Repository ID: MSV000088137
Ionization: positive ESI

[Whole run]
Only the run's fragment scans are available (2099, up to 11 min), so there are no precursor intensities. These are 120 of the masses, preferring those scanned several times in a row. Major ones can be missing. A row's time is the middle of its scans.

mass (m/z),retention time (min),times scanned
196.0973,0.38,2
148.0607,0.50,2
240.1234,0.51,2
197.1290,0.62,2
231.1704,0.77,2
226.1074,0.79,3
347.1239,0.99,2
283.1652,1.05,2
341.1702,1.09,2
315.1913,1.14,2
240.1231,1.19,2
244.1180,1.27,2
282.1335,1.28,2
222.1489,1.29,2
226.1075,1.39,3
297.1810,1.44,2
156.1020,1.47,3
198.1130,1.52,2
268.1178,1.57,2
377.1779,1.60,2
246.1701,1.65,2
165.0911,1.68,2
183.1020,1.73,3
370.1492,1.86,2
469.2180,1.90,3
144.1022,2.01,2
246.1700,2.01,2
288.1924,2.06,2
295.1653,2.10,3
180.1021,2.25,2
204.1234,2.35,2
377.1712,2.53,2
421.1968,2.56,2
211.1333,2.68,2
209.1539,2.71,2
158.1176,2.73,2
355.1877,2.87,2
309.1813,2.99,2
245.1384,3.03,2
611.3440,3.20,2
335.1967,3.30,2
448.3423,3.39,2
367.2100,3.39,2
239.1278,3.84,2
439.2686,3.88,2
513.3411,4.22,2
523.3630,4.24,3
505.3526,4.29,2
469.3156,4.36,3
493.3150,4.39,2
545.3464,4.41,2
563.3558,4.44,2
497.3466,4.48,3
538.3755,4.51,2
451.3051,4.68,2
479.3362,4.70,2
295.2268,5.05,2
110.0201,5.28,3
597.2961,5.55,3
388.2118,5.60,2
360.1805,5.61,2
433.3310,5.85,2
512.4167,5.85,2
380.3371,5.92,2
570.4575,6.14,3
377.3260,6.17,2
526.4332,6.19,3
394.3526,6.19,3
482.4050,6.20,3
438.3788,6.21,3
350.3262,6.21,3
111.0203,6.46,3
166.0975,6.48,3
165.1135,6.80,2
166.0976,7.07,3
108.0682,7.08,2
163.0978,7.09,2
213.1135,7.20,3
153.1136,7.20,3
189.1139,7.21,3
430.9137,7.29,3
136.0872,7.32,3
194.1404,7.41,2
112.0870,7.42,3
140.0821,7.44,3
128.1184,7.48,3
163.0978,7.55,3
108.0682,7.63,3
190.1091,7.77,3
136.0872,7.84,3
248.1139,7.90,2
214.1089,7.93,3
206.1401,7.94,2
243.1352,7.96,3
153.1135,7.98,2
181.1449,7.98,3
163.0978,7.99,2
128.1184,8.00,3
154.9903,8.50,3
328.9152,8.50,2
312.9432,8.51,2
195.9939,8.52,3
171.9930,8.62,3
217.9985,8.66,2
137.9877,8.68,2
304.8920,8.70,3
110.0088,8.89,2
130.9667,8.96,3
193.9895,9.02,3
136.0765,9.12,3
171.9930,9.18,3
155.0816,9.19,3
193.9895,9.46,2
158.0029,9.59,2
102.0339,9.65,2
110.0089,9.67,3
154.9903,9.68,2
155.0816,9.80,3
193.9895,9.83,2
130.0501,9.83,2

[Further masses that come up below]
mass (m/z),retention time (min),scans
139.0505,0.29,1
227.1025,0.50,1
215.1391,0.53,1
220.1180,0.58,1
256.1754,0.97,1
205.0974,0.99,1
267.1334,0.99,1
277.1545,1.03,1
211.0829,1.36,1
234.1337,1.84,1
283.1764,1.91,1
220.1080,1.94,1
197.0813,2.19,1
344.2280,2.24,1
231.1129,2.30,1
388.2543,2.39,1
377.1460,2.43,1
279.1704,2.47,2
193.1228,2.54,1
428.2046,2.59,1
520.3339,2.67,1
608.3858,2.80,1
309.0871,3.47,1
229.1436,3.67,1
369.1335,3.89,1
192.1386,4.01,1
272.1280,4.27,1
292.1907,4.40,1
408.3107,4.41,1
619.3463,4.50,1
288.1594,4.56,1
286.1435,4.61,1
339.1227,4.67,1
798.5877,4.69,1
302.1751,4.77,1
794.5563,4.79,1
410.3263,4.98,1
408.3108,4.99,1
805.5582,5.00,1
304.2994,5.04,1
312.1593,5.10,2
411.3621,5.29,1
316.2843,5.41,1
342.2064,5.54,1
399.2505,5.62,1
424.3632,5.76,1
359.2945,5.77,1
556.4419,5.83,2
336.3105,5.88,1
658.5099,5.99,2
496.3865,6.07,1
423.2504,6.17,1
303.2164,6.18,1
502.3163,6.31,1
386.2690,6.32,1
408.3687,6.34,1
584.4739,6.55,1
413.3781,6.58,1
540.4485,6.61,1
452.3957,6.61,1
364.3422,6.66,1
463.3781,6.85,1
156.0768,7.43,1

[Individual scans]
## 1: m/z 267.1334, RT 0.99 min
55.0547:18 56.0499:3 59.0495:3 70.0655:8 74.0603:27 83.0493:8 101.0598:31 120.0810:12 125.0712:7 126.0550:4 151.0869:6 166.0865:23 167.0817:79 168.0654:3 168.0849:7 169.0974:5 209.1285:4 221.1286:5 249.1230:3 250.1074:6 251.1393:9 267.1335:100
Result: [M+H]+ of C13H18N2O4; a weak lead is H-Thr-Phe-OH, CC(O)C(N)C(=O)NC(Cc1ccccc1)C(=O)O or something close to it. Likely class: Carboxylic acids and derivatives.

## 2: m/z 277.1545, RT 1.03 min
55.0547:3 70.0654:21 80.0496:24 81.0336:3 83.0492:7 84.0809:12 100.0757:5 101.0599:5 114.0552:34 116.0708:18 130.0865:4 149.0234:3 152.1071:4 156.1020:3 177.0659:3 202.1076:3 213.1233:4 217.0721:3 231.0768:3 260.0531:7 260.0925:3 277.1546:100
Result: [M]+ of C15H21N2O3; best candidate, uncertain: O=C(O)C1CCCN1C(=O)CCCC[n+]1ccccc1. Likely class: Carboxylic acids and derivatives. A better scan would help confirm this.
Chance of each structure for C15H21N2O3 [M]+:
O=C(O)C1CCCN1C(=O)CCCC[n+]1ccccc1 (0.63)
something else (0.37)

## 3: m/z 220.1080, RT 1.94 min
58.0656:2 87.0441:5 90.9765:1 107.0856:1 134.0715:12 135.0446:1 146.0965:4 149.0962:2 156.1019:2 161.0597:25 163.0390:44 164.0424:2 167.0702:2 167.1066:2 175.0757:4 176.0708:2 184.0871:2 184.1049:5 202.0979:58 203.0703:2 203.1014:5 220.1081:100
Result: Mass differences fit H2O to 202.0979. Assigned product ions: 202.0979 C11H12N3O+, 161.0597 C10H9O2+, 134.0715 C7H8N3+, 87.0441 C4H7O2+. [M+H]+ of C11H13N3O2; best candidate, uncertain: 4-(1H-benzimidazol-2-ylamino)butanoic acid, O=C(O)CCCNc1nc2ccccc2[nH]1.
Chance of each structure for C11H13N3O2 [M+H]+:
4-(1H-benzimidazol-2-ylamino)butanoic acid, O=C(O)CCCNc1nc2ccccc2[nH]1 (0.59)
something else (0.41)

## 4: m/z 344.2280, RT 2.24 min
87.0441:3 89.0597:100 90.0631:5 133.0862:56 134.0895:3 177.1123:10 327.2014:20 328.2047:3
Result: [M+NH4]+ of C14H30O8: heptaethylene glycol, OCCOCCOCCOCCOCCOCCOCCO. Likely class: Organooxygen compounds.
Chance of each structure for C14H30O8 [M+NH4]+:
heptaethylene glycol, OCCOCCOCCOCCOCCOCCOCCO (0.96)
something else (0.04)

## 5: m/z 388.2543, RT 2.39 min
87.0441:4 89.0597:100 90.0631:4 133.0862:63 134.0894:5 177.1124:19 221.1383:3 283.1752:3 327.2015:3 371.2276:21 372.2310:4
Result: [M+NH4]+ of C16H34O9: Octaethylene glycol, OCCOCCOCCOCCOCCOCCOCCOCCO. Likely class: Organooxygen compounds.
Chance of each structure for C16H34O9 [M+NH4]+:
Octaethylene glycol, OCCOCCOCCOCCOCCOCCOCCOCCO (0.90)
something else (0.10)

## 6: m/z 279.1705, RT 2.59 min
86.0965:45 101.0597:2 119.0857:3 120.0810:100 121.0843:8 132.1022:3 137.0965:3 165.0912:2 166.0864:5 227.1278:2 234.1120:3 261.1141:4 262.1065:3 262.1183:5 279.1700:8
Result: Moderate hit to H-Phe-Leu-OH, CC(C)CC(NC(=O)C(N)Cc1ccccc1)C(=O)O; C15H22N2O3 as [M+H]+. The formula is firmer than the structure. Could also be Phenylalanylisoleucine (CCC(C)C(NC(=O)C(N)Cc1ccccc1)C(=O)O). Compound class: Organic acids and derivatives > Carboxylic acids and derivatives.

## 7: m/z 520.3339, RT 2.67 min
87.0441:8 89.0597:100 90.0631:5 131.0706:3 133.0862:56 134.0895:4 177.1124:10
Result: Putatively undecaethylene glycol (C22H46O12, [M+NH4]+): OCCOCCOCCOCCOCCOCCOCCOCCOCCOCCOCCO A positional isomer or stereoisomer could give the same spectrum. Belongs to Organic oxygen compounds / Organooxygen compounds.

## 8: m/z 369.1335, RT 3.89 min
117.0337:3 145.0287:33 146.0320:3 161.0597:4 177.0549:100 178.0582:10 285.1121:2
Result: Assigned ions: 177.0549 C10H9O3+, 145.0287 C9H5O2+. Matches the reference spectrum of curcumin. Formula C21H20O6, ion [M+H]+, structure O(C)c1cc(C=CC(=O)CC(=O)C=Cc2ccc(O)c(OC)c2)ccc1O. Isomers are not excluded. Compound class: Phenylpropanoids and polyketides > Diarylheptanoids.

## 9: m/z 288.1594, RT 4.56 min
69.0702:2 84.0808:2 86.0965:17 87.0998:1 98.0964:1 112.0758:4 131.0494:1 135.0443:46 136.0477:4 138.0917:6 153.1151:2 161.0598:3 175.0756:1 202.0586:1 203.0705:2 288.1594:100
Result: Piperanine, C17H21NO3, [M+H]+, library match (level 2). SMILES c1cc(CCC=CC(=O)N2CCCCC2)cc2c1OCO2. Compound class: Organoheterocyclic compounds > Benzodioxoles.

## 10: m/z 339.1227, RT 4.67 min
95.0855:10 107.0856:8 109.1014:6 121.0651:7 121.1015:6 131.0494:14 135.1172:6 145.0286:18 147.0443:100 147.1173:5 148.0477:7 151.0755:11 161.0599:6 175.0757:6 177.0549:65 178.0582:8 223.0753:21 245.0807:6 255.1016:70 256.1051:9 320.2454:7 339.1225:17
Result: Formula C20H18O5, ion [M+H]+. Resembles Demethoxycurcumin (COc1cc(C=CC(=O)CC(=O)C=Cc2ccc(O)cc2)ccc1O) but not peak for peak; possibly an isomer. Class: Phenylpropanoids and polyketides / Diarylheptanoids.

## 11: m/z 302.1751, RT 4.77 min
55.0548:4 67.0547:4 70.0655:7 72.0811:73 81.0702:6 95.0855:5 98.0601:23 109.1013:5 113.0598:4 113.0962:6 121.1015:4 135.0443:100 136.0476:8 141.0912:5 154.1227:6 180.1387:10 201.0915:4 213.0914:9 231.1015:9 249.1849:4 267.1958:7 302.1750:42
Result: Fragments: 135.0443 C8H7O2+, 98.0601 C5H8NO+, 72.0811 C4H10N+. [M+H]+ of C18H23NO3; best candidate, uncertain: Piperamide-C7:1, O=C(CCCCC=Cc1ccc2c(c1)OCO2)N1CCCC1. Likely class: Benzodioxoles.
Chance of each structure for C18H23NO3 [M+H]+:
Piperamide-C7:1, O=C(CCCCC=Cc1ccc2c(c1)OCO2)N1CCCC1 (0.60)
something else (0.40)

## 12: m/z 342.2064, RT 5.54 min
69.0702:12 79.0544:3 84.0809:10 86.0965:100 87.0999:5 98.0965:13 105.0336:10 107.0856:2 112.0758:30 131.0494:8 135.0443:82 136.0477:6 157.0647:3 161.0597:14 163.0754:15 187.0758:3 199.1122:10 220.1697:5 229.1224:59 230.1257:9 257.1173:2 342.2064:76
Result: Level 2: Pipernonaline | C21H27NO3 | [M+H]+ | O=C(C=CCCCCC=Cc1ccc2c(c1)OCO2)N1CCCCC1. Belongs to Benzodioxoles.

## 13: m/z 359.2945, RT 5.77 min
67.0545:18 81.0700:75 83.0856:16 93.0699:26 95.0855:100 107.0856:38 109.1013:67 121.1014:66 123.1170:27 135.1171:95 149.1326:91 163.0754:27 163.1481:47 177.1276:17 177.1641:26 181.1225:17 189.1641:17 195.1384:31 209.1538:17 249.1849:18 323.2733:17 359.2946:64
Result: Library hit: Lithocholic acid; C24H40O3; [M+H-H2O]+; CC(CCC(=O)O)C1CCC2C3CCC4CC(O)CCC4(C)C3CCC12C. Compound class: Lipids and lipid-like molecules / Steroids and steroid derivatives.

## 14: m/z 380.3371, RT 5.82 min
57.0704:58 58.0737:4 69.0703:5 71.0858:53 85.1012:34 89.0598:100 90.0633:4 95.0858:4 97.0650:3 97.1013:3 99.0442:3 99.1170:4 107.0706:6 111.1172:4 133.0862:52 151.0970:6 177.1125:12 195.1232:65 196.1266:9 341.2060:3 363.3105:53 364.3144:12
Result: Mass differences fit NH3 to 363.3105. Likely 3,6,9,12-Tetraoxatetracosan-1-ol, CCCCCCCCCCCCOCCOCCOCCOCCO or a close isomer (C20H42O5, [M+NH4]+). Likely class: Organooxygen compounds.

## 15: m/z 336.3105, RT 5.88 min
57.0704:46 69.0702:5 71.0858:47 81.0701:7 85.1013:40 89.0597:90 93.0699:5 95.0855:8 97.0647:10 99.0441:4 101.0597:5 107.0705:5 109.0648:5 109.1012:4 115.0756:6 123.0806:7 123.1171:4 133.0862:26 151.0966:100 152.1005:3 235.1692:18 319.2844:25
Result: Mass differences fit NH3 to 319.2844. Likely Triethylene Glycol Monododecyl Ether, CCCCCCCCCCCCOCCOCCOCCO or a close isomer (C18H38O4, [M+NH4]+). Likely class: Organooxygen compounds.

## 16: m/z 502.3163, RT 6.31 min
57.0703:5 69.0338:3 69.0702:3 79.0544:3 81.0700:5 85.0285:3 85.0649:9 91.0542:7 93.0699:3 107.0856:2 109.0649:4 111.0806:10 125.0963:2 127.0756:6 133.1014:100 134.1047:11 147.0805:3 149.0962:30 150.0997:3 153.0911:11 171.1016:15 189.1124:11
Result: Fragment formulas: 171.1016 C9H15O3+, 149.0962 C10H13O+, 133.1014 C10H13+. C29H40O6, [M+NH4]+: CCCc1ccc(C2OC(C(O)CO)C3OC(c4ccc(CCC)cc4)OC(CCC)C3O2)cc1 or an isomer (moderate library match). Belongs to Benzene and substituted derivatives.

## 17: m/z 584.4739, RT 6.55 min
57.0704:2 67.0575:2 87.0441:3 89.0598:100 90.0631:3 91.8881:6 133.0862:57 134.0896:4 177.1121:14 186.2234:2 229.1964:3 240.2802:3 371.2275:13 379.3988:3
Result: [M+NH4]+ of C30H62O9; a weak lead is CCCCCCCCCCCCCCOCCOCCOCCOCCOCCOCCOCCOCCO or something close to it. Likely class: Organooxygen compounds.

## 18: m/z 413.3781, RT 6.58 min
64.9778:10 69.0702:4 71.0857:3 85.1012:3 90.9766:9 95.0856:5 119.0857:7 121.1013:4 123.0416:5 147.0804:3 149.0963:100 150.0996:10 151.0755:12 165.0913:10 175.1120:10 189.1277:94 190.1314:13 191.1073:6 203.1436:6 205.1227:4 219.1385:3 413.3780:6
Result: [M+H-H2O]+ of C29H50O2; a weak lead is alpha-Tocopherol, Cc1c(C)c2c(c(C)c1O)CCC(C)(CCCC(C)CCCC(C)CCCC(C)C)O2 or something close to it. Likely class: Prenol lipids.

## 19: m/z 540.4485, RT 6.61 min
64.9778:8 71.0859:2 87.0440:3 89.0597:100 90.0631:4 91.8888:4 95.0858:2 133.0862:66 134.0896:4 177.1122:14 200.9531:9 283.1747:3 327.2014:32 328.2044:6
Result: [M+NH4]+ of C28H58O8; a weak lead is CCCCCCCCCCCCCCOCCOCCOCCOCCOCCOCCOCCO or something close to it. Likely class: Organooxygen compounds.

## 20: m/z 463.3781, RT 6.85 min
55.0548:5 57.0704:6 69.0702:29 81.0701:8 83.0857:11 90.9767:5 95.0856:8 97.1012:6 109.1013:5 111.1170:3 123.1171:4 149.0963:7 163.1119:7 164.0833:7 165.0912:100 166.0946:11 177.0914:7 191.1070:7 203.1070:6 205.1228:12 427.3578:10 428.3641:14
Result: [M+H]+ of C29H50O4; a weak lead is Cc1c(C)c2c(c(C)c1O)CCC(C)(CCCC(C)CCCC(C)(O)CCCC(C)(C)O)O2 or something close to it. Likely class: Prenol lipids.
Chance of each structure for C29H50O4 [M+H]+:
Cc1c(C)c2c(c(C)c1O)CCC(C)(CCCC(C)CCCC(C)(O)CCCC(C)(C)O)O2 (0.15)
Cc1c(C)c2c(c(C)c1O)CCC(C)(CCCC(C)CC(O)CC(C)CCCC(C)(C)O)O2 (0.05)
something else (0.80)

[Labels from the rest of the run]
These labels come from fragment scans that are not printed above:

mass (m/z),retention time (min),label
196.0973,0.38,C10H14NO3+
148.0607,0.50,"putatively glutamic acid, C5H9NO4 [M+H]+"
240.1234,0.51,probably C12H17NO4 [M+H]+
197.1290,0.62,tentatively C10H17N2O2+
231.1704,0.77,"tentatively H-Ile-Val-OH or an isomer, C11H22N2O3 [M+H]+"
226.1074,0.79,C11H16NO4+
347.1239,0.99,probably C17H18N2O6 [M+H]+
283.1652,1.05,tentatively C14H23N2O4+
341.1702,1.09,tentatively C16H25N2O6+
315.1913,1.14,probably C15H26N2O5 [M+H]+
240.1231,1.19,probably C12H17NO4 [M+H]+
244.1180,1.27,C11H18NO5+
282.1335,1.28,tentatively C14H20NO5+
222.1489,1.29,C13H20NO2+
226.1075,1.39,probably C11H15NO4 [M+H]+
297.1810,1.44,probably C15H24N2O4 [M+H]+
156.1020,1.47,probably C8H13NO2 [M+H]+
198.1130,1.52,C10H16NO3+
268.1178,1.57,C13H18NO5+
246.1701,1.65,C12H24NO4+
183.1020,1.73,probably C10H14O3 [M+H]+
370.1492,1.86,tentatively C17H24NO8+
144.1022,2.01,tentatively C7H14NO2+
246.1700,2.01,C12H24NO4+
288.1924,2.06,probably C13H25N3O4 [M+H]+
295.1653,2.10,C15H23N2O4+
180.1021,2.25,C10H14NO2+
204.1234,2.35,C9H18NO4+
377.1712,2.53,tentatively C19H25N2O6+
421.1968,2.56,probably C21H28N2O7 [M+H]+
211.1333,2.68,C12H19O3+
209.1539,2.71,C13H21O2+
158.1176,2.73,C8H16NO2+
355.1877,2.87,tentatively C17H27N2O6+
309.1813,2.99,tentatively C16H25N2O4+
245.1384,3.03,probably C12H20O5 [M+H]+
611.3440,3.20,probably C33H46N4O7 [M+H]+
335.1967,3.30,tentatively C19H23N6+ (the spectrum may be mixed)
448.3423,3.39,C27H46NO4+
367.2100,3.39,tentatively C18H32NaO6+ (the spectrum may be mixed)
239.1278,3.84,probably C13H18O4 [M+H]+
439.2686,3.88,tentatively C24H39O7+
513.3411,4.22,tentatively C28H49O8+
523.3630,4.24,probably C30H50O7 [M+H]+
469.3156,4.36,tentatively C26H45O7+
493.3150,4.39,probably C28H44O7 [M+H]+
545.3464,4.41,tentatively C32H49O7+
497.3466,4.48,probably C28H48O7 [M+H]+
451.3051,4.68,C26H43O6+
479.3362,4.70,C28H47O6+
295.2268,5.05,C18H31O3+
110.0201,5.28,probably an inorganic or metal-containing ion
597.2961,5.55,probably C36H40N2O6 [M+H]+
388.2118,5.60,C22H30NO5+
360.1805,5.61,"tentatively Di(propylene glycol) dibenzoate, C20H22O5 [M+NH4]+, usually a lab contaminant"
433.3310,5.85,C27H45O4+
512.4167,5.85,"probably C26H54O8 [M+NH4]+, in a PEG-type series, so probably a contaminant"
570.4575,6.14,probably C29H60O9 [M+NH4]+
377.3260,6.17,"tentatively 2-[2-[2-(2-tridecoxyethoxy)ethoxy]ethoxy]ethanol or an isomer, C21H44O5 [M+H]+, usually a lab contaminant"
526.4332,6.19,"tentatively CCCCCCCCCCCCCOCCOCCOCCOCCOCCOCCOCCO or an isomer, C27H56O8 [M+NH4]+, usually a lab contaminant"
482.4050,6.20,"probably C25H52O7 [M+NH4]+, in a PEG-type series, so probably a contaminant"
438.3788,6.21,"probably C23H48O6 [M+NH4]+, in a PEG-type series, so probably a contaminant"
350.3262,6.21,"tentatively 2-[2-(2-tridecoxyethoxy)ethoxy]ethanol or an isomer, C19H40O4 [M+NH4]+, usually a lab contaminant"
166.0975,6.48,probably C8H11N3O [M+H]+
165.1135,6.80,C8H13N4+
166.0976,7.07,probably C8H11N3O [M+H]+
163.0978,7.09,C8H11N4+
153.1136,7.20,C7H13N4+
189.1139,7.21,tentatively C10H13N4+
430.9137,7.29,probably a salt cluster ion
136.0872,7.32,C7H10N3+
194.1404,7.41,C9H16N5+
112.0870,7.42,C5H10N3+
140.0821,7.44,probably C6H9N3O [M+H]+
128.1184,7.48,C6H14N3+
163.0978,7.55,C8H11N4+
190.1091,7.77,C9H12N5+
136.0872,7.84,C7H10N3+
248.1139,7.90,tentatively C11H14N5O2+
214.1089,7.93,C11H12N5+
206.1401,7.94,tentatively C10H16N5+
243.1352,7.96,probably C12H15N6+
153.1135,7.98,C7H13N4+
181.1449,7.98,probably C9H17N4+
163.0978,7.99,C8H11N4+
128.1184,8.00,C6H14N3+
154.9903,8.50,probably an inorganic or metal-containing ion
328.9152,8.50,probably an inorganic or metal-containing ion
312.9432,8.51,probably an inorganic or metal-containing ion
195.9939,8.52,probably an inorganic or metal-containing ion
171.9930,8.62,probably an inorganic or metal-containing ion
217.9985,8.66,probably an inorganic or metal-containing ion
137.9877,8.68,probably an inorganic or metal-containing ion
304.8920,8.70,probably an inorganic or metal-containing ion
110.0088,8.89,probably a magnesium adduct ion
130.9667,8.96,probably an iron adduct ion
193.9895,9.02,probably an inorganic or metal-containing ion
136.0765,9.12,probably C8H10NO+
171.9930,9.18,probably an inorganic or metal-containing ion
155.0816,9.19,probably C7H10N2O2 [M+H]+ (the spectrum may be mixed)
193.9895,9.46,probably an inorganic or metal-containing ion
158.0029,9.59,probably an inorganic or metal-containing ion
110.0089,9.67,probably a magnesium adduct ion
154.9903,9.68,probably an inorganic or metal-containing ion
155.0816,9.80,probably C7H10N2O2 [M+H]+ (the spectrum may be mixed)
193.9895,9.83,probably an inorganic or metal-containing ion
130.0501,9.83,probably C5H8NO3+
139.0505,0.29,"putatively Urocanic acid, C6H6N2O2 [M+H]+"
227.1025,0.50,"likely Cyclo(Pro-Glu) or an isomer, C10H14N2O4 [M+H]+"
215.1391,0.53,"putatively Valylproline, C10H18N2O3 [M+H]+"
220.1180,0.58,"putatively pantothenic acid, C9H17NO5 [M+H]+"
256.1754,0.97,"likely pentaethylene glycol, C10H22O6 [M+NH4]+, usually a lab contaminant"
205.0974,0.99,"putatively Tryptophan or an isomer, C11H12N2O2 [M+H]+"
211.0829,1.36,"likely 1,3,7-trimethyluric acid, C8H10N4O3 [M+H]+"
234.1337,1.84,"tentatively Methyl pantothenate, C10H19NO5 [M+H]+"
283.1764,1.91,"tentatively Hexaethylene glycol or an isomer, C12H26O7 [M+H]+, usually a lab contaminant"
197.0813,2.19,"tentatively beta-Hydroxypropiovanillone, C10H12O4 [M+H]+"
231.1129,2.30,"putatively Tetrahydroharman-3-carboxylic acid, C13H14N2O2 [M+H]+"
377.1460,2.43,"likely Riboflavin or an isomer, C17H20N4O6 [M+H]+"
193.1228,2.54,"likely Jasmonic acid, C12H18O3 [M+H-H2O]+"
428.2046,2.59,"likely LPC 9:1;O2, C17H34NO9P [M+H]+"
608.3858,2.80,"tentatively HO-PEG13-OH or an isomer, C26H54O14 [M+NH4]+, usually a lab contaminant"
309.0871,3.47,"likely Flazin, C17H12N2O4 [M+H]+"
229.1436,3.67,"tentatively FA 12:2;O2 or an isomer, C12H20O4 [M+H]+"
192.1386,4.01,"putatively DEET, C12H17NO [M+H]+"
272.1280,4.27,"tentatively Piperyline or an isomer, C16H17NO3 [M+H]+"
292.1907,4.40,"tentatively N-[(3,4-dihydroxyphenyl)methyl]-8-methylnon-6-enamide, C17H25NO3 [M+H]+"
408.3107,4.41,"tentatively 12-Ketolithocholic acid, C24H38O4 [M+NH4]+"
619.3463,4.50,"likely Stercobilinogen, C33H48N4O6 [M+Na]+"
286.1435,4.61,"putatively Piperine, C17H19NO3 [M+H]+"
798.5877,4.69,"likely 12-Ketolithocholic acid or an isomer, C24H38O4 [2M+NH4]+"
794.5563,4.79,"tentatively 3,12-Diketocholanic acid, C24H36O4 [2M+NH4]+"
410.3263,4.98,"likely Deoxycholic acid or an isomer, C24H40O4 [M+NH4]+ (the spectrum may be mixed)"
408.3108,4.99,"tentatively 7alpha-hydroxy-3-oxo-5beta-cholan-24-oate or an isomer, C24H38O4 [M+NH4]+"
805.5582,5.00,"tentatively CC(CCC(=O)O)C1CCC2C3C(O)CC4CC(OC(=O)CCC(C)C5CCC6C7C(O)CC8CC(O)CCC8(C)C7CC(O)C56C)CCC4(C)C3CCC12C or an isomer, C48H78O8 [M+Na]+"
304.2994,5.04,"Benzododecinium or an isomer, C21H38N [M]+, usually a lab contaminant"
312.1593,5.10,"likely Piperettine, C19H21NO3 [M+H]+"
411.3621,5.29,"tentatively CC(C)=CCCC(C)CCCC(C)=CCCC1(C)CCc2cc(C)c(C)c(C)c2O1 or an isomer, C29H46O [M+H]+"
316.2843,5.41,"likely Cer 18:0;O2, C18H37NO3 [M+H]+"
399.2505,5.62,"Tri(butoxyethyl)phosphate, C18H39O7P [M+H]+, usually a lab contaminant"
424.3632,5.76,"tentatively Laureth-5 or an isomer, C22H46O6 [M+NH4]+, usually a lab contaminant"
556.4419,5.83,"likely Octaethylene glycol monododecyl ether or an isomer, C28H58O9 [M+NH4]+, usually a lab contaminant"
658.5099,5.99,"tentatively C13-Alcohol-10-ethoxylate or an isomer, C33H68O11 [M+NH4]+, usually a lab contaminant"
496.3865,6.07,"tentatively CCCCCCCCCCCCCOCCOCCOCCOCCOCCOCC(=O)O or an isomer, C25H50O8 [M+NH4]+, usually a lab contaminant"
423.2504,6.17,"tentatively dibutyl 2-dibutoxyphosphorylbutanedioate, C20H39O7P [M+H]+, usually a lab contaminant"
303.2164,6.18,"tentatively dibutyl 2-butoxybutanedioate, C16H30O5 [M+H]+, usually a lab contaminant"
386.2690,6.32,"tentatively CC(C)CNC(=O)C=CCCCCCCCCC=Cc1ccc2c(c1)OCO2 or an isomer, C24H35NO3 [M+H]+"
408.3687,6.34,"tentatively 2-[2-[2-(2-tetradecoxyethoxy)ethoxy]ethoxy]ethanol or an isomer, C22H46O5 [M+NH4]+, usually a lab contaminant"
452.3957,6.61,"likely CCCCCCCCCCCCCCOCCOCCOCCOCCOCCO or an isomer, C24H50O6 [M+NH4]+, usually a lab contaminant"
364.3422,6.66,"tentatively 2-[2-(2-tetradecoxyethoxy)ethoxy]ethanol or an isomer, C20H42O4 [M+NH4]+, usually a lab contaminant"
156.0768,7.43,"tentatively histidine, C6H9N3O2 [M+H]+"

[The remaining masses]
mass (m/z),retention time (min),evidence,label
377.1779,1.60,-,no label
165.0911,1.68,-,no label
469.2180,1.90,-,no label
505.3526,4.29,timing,probably [M+H-H2O]+ of the molecule that gives 523.3630 (C30H50O7)
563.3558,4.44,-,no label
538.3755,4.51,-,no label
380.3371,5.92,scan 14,"likely 3,6,9,12-Tetraoxatetracosan-1-ol or an isomer, C20H42O5 [M+NH4]+, usually a lab contaminant"
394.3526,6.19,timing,"probably [M+NH4]+ of the molecule that gives 377.3260 (C21H44O5), usually a lab contaminant"
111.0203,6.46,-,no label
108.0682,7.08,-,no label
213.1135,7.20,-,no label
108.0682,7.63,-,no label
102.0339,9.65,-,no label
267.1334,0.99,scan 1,"tentatively H-Thr-Phe-OH or an isomer, C13H18N2O4 [M+H]+"
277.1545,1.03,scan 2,"tentatively O=C(O)C1CCCN1C(=O)CCCC[n+]1ccccc1, C15H21N2O3 [M]+"
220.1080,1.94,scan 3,"tentatively 4-(1H-benzimidazol-2-ylamino)butanoic acid, C11H13N3O2 [M+H]+"
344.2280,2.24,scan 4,"heptaethylene glycol, C14H30O8 [M+NH4]+, usually a lab contaminant"
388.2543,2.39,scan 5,"Octaethylene glycol, C16H34O9 [M+NH4]+, usually a lab contaminant"
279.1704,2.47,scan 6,"tentatively H-Phe-Leu-OH or an isomer, C15H22N2O3 [M+H]+"
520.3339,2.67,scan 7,"putatively undecaethylene glycol, C22H46O12 [M+NH4]+, usually a lab contaminant"
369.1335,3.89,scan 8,"putatively curcumin, C21H20O6 [M+H]+"
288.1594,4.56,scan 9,"putatively Piperanine, C17H21NO3 [M+H]+"
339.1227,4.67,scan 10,"tentatively Demethoxycurcumin or an isomer, C20H18O5 [M+H]+"
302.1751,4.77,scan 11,"tentatively Piperamide-C7:1, C18H23NO3 [M+H]+"
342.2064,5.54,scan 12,"putatively Pipernonaline, C21H27NO3 [M+H]+"
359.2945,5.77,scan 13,"putatively Lithocholic acid, C24H40O3 [M+H-H2O]+"
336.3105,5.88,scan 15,"likely Triethylene Glycol Monododecyl Ether or an isomer, C18H38O4 [M+NH4]+, usually a lab contaminant"
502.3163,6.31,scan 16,"tentatively CCCc1ccc(C2OC(C(O)CO)C3OC(c4ccc(CCC)cc4)OC(CCC)C3O2)cc1 or an isomer, C29H40O6 [M+NH4]+"
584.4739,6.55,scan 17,"tentatively CCCCCCCCCCCCCCOCCOCCOCCOCCOCCOCCOCCOCCO or an isomer, C30H62O9 [M+NH4]+, usually a lab contaminant"
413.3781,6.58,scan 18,"tentatively alpha-Tocopherol or an isomer, C29H50O2 [M+H-H2O]+"
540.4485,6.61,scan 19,"tentatively CCCCCCCCCCCCCCOCCOCCOCCOCCOCCOCCOCCO or an isomer, C28H58O8 [M+NH4]+, usually a lab contaminant"
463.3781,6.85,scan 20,"tentatively Cc1c(C)c2c(c(C)c1O)CCC(C)(CCCC(C)CCCC(C)(O)CCCC(C)(C)O)O2 or an isomer, C29H50O4 [M+H]+"

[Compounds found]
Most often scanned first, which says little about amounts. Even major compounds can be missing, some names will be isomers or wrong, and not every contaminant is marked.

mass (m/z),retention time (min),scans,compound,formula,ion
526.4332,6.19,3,"tentatively CCCCCCCCCCCCCOCCOCCOCCOCCOCCOCCOCCO or an isomer, usually a lab contaminant",C27H56O8,[M+NH4]+
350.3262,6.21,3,"tentatively 2-[2-(2-tridecoxyethoxy)ethoxy]ethanol or an isomer, usually a lab contaminant",C19H40O4,[M+NH4]+
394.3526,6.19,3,"tentatively 2-[2-[2-(2-tridecoxyethoxy)ethoxy]ethoxy]ethanol or an isomer, usually a lab contaminant",C21H44O5,probably [M+NH4]+
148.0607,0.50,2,putatively glutamic acid,C5H9NO4,[M+H]+
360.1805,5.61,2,"tentatively Di(propylene glycol) dibenzoate, usually a lab contaminant",C20H22O5,[M+NH4]+
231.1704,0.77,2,tentatively H-Ile-Val-OH or an isomer,C11H22N2O3,[M+H]+
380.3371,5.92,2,"likely 3,6,9,12-Tetraoxatetracosan-1-ol or an isomer, usually a lab contaminant",C20H42O5,[M+NH4]+
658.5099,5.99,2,"tentatively C13-Alcohol-10-ethoxylate or an isomer, usually a lab contaminant",C33H68O11,[M+NH4]+
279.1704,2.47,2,tentatively H-Phe-Leu-OH or an isomer,C15H22N2O3,[M+H]+
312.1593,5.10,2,likely Piperettine,C19H21NO3,[M+H]+
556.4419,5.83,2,"likely Octaethylene glycol monododecyl ether or an isomer, usually a lab contaminant",C28H58O9,[M+NH4]+
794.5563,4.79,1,"tentatively 3,12-Diketocholanic acid",C24H36O4,[2M+NH4]+
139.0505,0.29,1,putatively Urocanic acid,C6H6N2O2,[M+H]+
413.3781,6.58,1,tentatively alpha-Tocopherol or an isomer,C29H50O2,[M+H-H2O]+
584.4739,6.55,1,"tentatively CCCCCCCCCCCCCCOCCOCCOCCOCCOCCOCCOCCOCCO or an isomer, usually a lab contaminant",C30H62O9,[M+NH4]+
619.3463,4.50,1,likely Stercobilinogen,C33H48N4O6,[M+Na]+
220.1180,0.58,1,putatively pantothenic acid,C9H17NO5,[M+H]+
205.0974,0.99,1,putatively Tryptophan or an isomer,C11H12N2O2,[M+H]+
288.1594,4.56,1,putatively Piperanine,C17H21NO3,[M+H]+
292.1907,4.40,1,"tentatively N-[(3,4-dihydroxyphenyl)methyl]-8-methylnon-6-enamide",C17H25NO3,[M+H]+
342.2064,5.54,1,putatively Pipernonaline,C21H27NO3,[M+H]+
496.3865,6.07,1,"tentatively CCCCCCCCCCCCCOCCOCCOCCOCCOCCOCC(=O)O or an isomer, usually a lab contaminant",C25H50O8,[M+NH4]+
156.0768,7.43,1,tentatively histidine,C6H9N3O2,[M+H]+
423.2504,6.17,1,"tentatively dibutyl 2-dibutoxyphosphorylbutanedioate, usually a lab contaminant",C20H39O7P,[M+H]+
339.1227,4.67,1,tentatively Demethoxycurcumin or an isomer,C20H18O5,[M+H]+
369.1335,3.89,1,putatively curcumin,C21H20O6,[M+H]+
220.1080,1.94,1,tentatively 4-(1H-benzimidazol-2-ylamino)butanoic acid,C11H13N3O2,[M+H]+
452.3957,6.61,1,"likely CCCCCCCCCCCCCCOCCOCCOCCOCCOCCO or an isomer, usually a lab contaminant",C24H50O6,[M+NH4]+
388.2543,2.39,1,"Octaethylene glycol, usually a lab contaminant",C16H34O9,[M+NH4]+
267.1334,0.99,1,tentatively H-Thr-Phe-OH or an isomer,C13H18N2O4,[M+H]+
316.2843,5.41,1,likely Cer 18:0;O2,C18H37NO3,[M+H]+
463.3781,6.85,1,tentatively Cc1c(C)c2c(c(C)c1O)CCC(C)(CCCC(C)CCCC(C)(O)CCCC(C)(C)O)O2 or an isomer,C29H50O4,[M+H]+
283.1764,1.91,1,"tentatively Hexaethylene glycol or an isomer, usually a lab contaminant",C12H26O7,[M+H]+
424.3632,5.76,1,"tentatively Laureth-5 or an isomer, usually a lab contaminant",C22H46O6,[M+NH4]+
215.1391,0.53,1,putatively Valylproline,C10H18N2O3,[M+H]+
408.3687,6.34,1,"tentatively 2-[2-[2-(2-tetradecoxyethoxy)ethoxy]ethoxy]ethanol or an isomer, usually a lab contaminant",C22H46O5,[M+NH4]+
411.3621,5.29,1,tentatively CC(C)=CCCC(C)CCCC(C)=CCCC1(C)CCc2cc(C)c(C)c(C)c2O1 or an isomer,C29H46O,[M+H]+
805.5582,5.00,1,tentatively CC(CCC(=O)O)C1CCC2C3C(O)CC4CC(OC(=O)CCC(C)C5CCC6C7C(O)CC8CC(O)CCC8(C)C7CC(O)C56C)CCC4(C)C3CCC12C or an isomer,C48H78O8,[M+Na]+
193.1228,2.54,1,likely Jasmonic acid,C12H18O3,[M+H-H2O]+
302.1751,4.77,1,tentatively Piperamide-C7:1,C18H23NO3,[M+H]+
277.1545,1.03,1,tentatively O=C(O)C1CCCN1C(=O)CCCC[n+]1ccccc1,C15H21N2O3,[M]+
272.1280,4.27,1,tentatively Piperyline or an isomer,C16H17NO3,[M+H]+
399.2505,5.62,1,"Tri(butoxyethyl)phosphate, usually a lab contaminant",C18H39O7P,[M+H]+
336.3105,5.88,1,"likely Triethylene Glycol Monododecyl Ether or an isomer, usually a lab contaminant",C18H38O4,[M+NH4]+
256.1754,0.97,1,"likely pentaethylene glycol, usually a lab contaminant",C10H22O6,[M+NH4]+
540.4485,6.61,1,"tentatively CCCCCCCCCCCCCCOCCOCCOCCOCCOCCOCCOCCO or an isomer, usually a lab contaminant",C28H58O8,[M+NH4]+
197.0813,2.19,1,tentatively beta-Hydroxypropiovanillone,C10H12O4,[M+H]+
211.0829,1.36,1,"likely 1,3,7-trimethyluric acid",C8H10N4O3,[M+H]+
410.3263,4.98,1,likely Deoxycholic acid or an isomer (the spectrum may be mixed),C24H40O4,[M+NH4]+
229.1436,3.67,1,tentatively FA 12:2;O2 or an isomer,C12H20O4,[M+H]+
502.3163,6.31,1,tentatively CCCc1ccc(C2OC(C(O)CO)C3OC(c4ccc(CCC)cc4)OC(CCC)C3O2)cc1 or an isomer,C29H40O6,[M+NH4]+
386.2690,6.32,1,tentatively CC(C)CNC(=O)C=CCCCCCCCCC=Cc1ccc2c(c1)OCO2 or an isomer,C24H35NO3,[M+H]+
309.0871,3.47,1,likely Flazin,C17H12N2O4,[M+H]+
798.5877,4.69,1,likely 12-Ketolithocholic acid or an isomer,C24H38O4,[2M+NH4]+
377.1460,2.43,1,likely Riboflavin or an isomer,C17H20N4O6,[M+H]+
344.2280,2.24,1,"heptaethylene glycol, usually a lab contaminant",C14H30O8,[M+NH4]+
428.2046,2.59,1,likely LPC 9:1;O2,C17H34NO9P,[M+H]+
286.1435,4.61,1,putatively Piperine,C17H19NO3,[M+H]+
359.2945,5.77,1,putatively Lithocholic acid,C24H40O3,[M+H-H2O]+
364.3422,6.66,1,"tentatively 2-[2-(2-tetradecoxyethoxy)ethoxy]ethanol or an isomer, usually a lab contaminant",C20H42O4,[M+NH4]+
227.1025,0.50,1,likely Cyclo(Pro-Glu) or an isomer,C10H14N2O4,[M+H]+
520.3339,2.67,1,"putatively undecaethylene glycol, usually a lab contaminant",C22H46O12,[M+NH4]+
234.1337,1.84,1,tentatively Methyl pantothenate,C10H19NO5,[M+H]+
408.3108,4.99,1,tentatively 7alpha-hydroxy-3-oxo-5beta-cholan-24-oate or an isomer,C24H38O4,[M+NH4]+
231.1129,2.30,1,putatively Tetrahydroharman-3-carboxylic acid,C13H14N2O2,[M+H]+
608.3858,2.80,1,"tentatively HO-PEG13-OH or an isomer, usually a lab contaminant",C26H54O14,[M+NH4]+
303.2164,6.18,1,"tentatively dibutyl 2-butoxybutanedioate, usually a lab contaminant",C16H30O5,[M+H]+
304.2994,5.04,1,"Benzododecinium or an isomer, usually a lab contaminant",C21H38N,[M]+
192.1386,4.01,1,putatively DEET,C12H17NO,[M+H]+
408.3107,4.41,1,tentatively 12-Ketolithocholic acid,C24H38O4,[M+NH4]+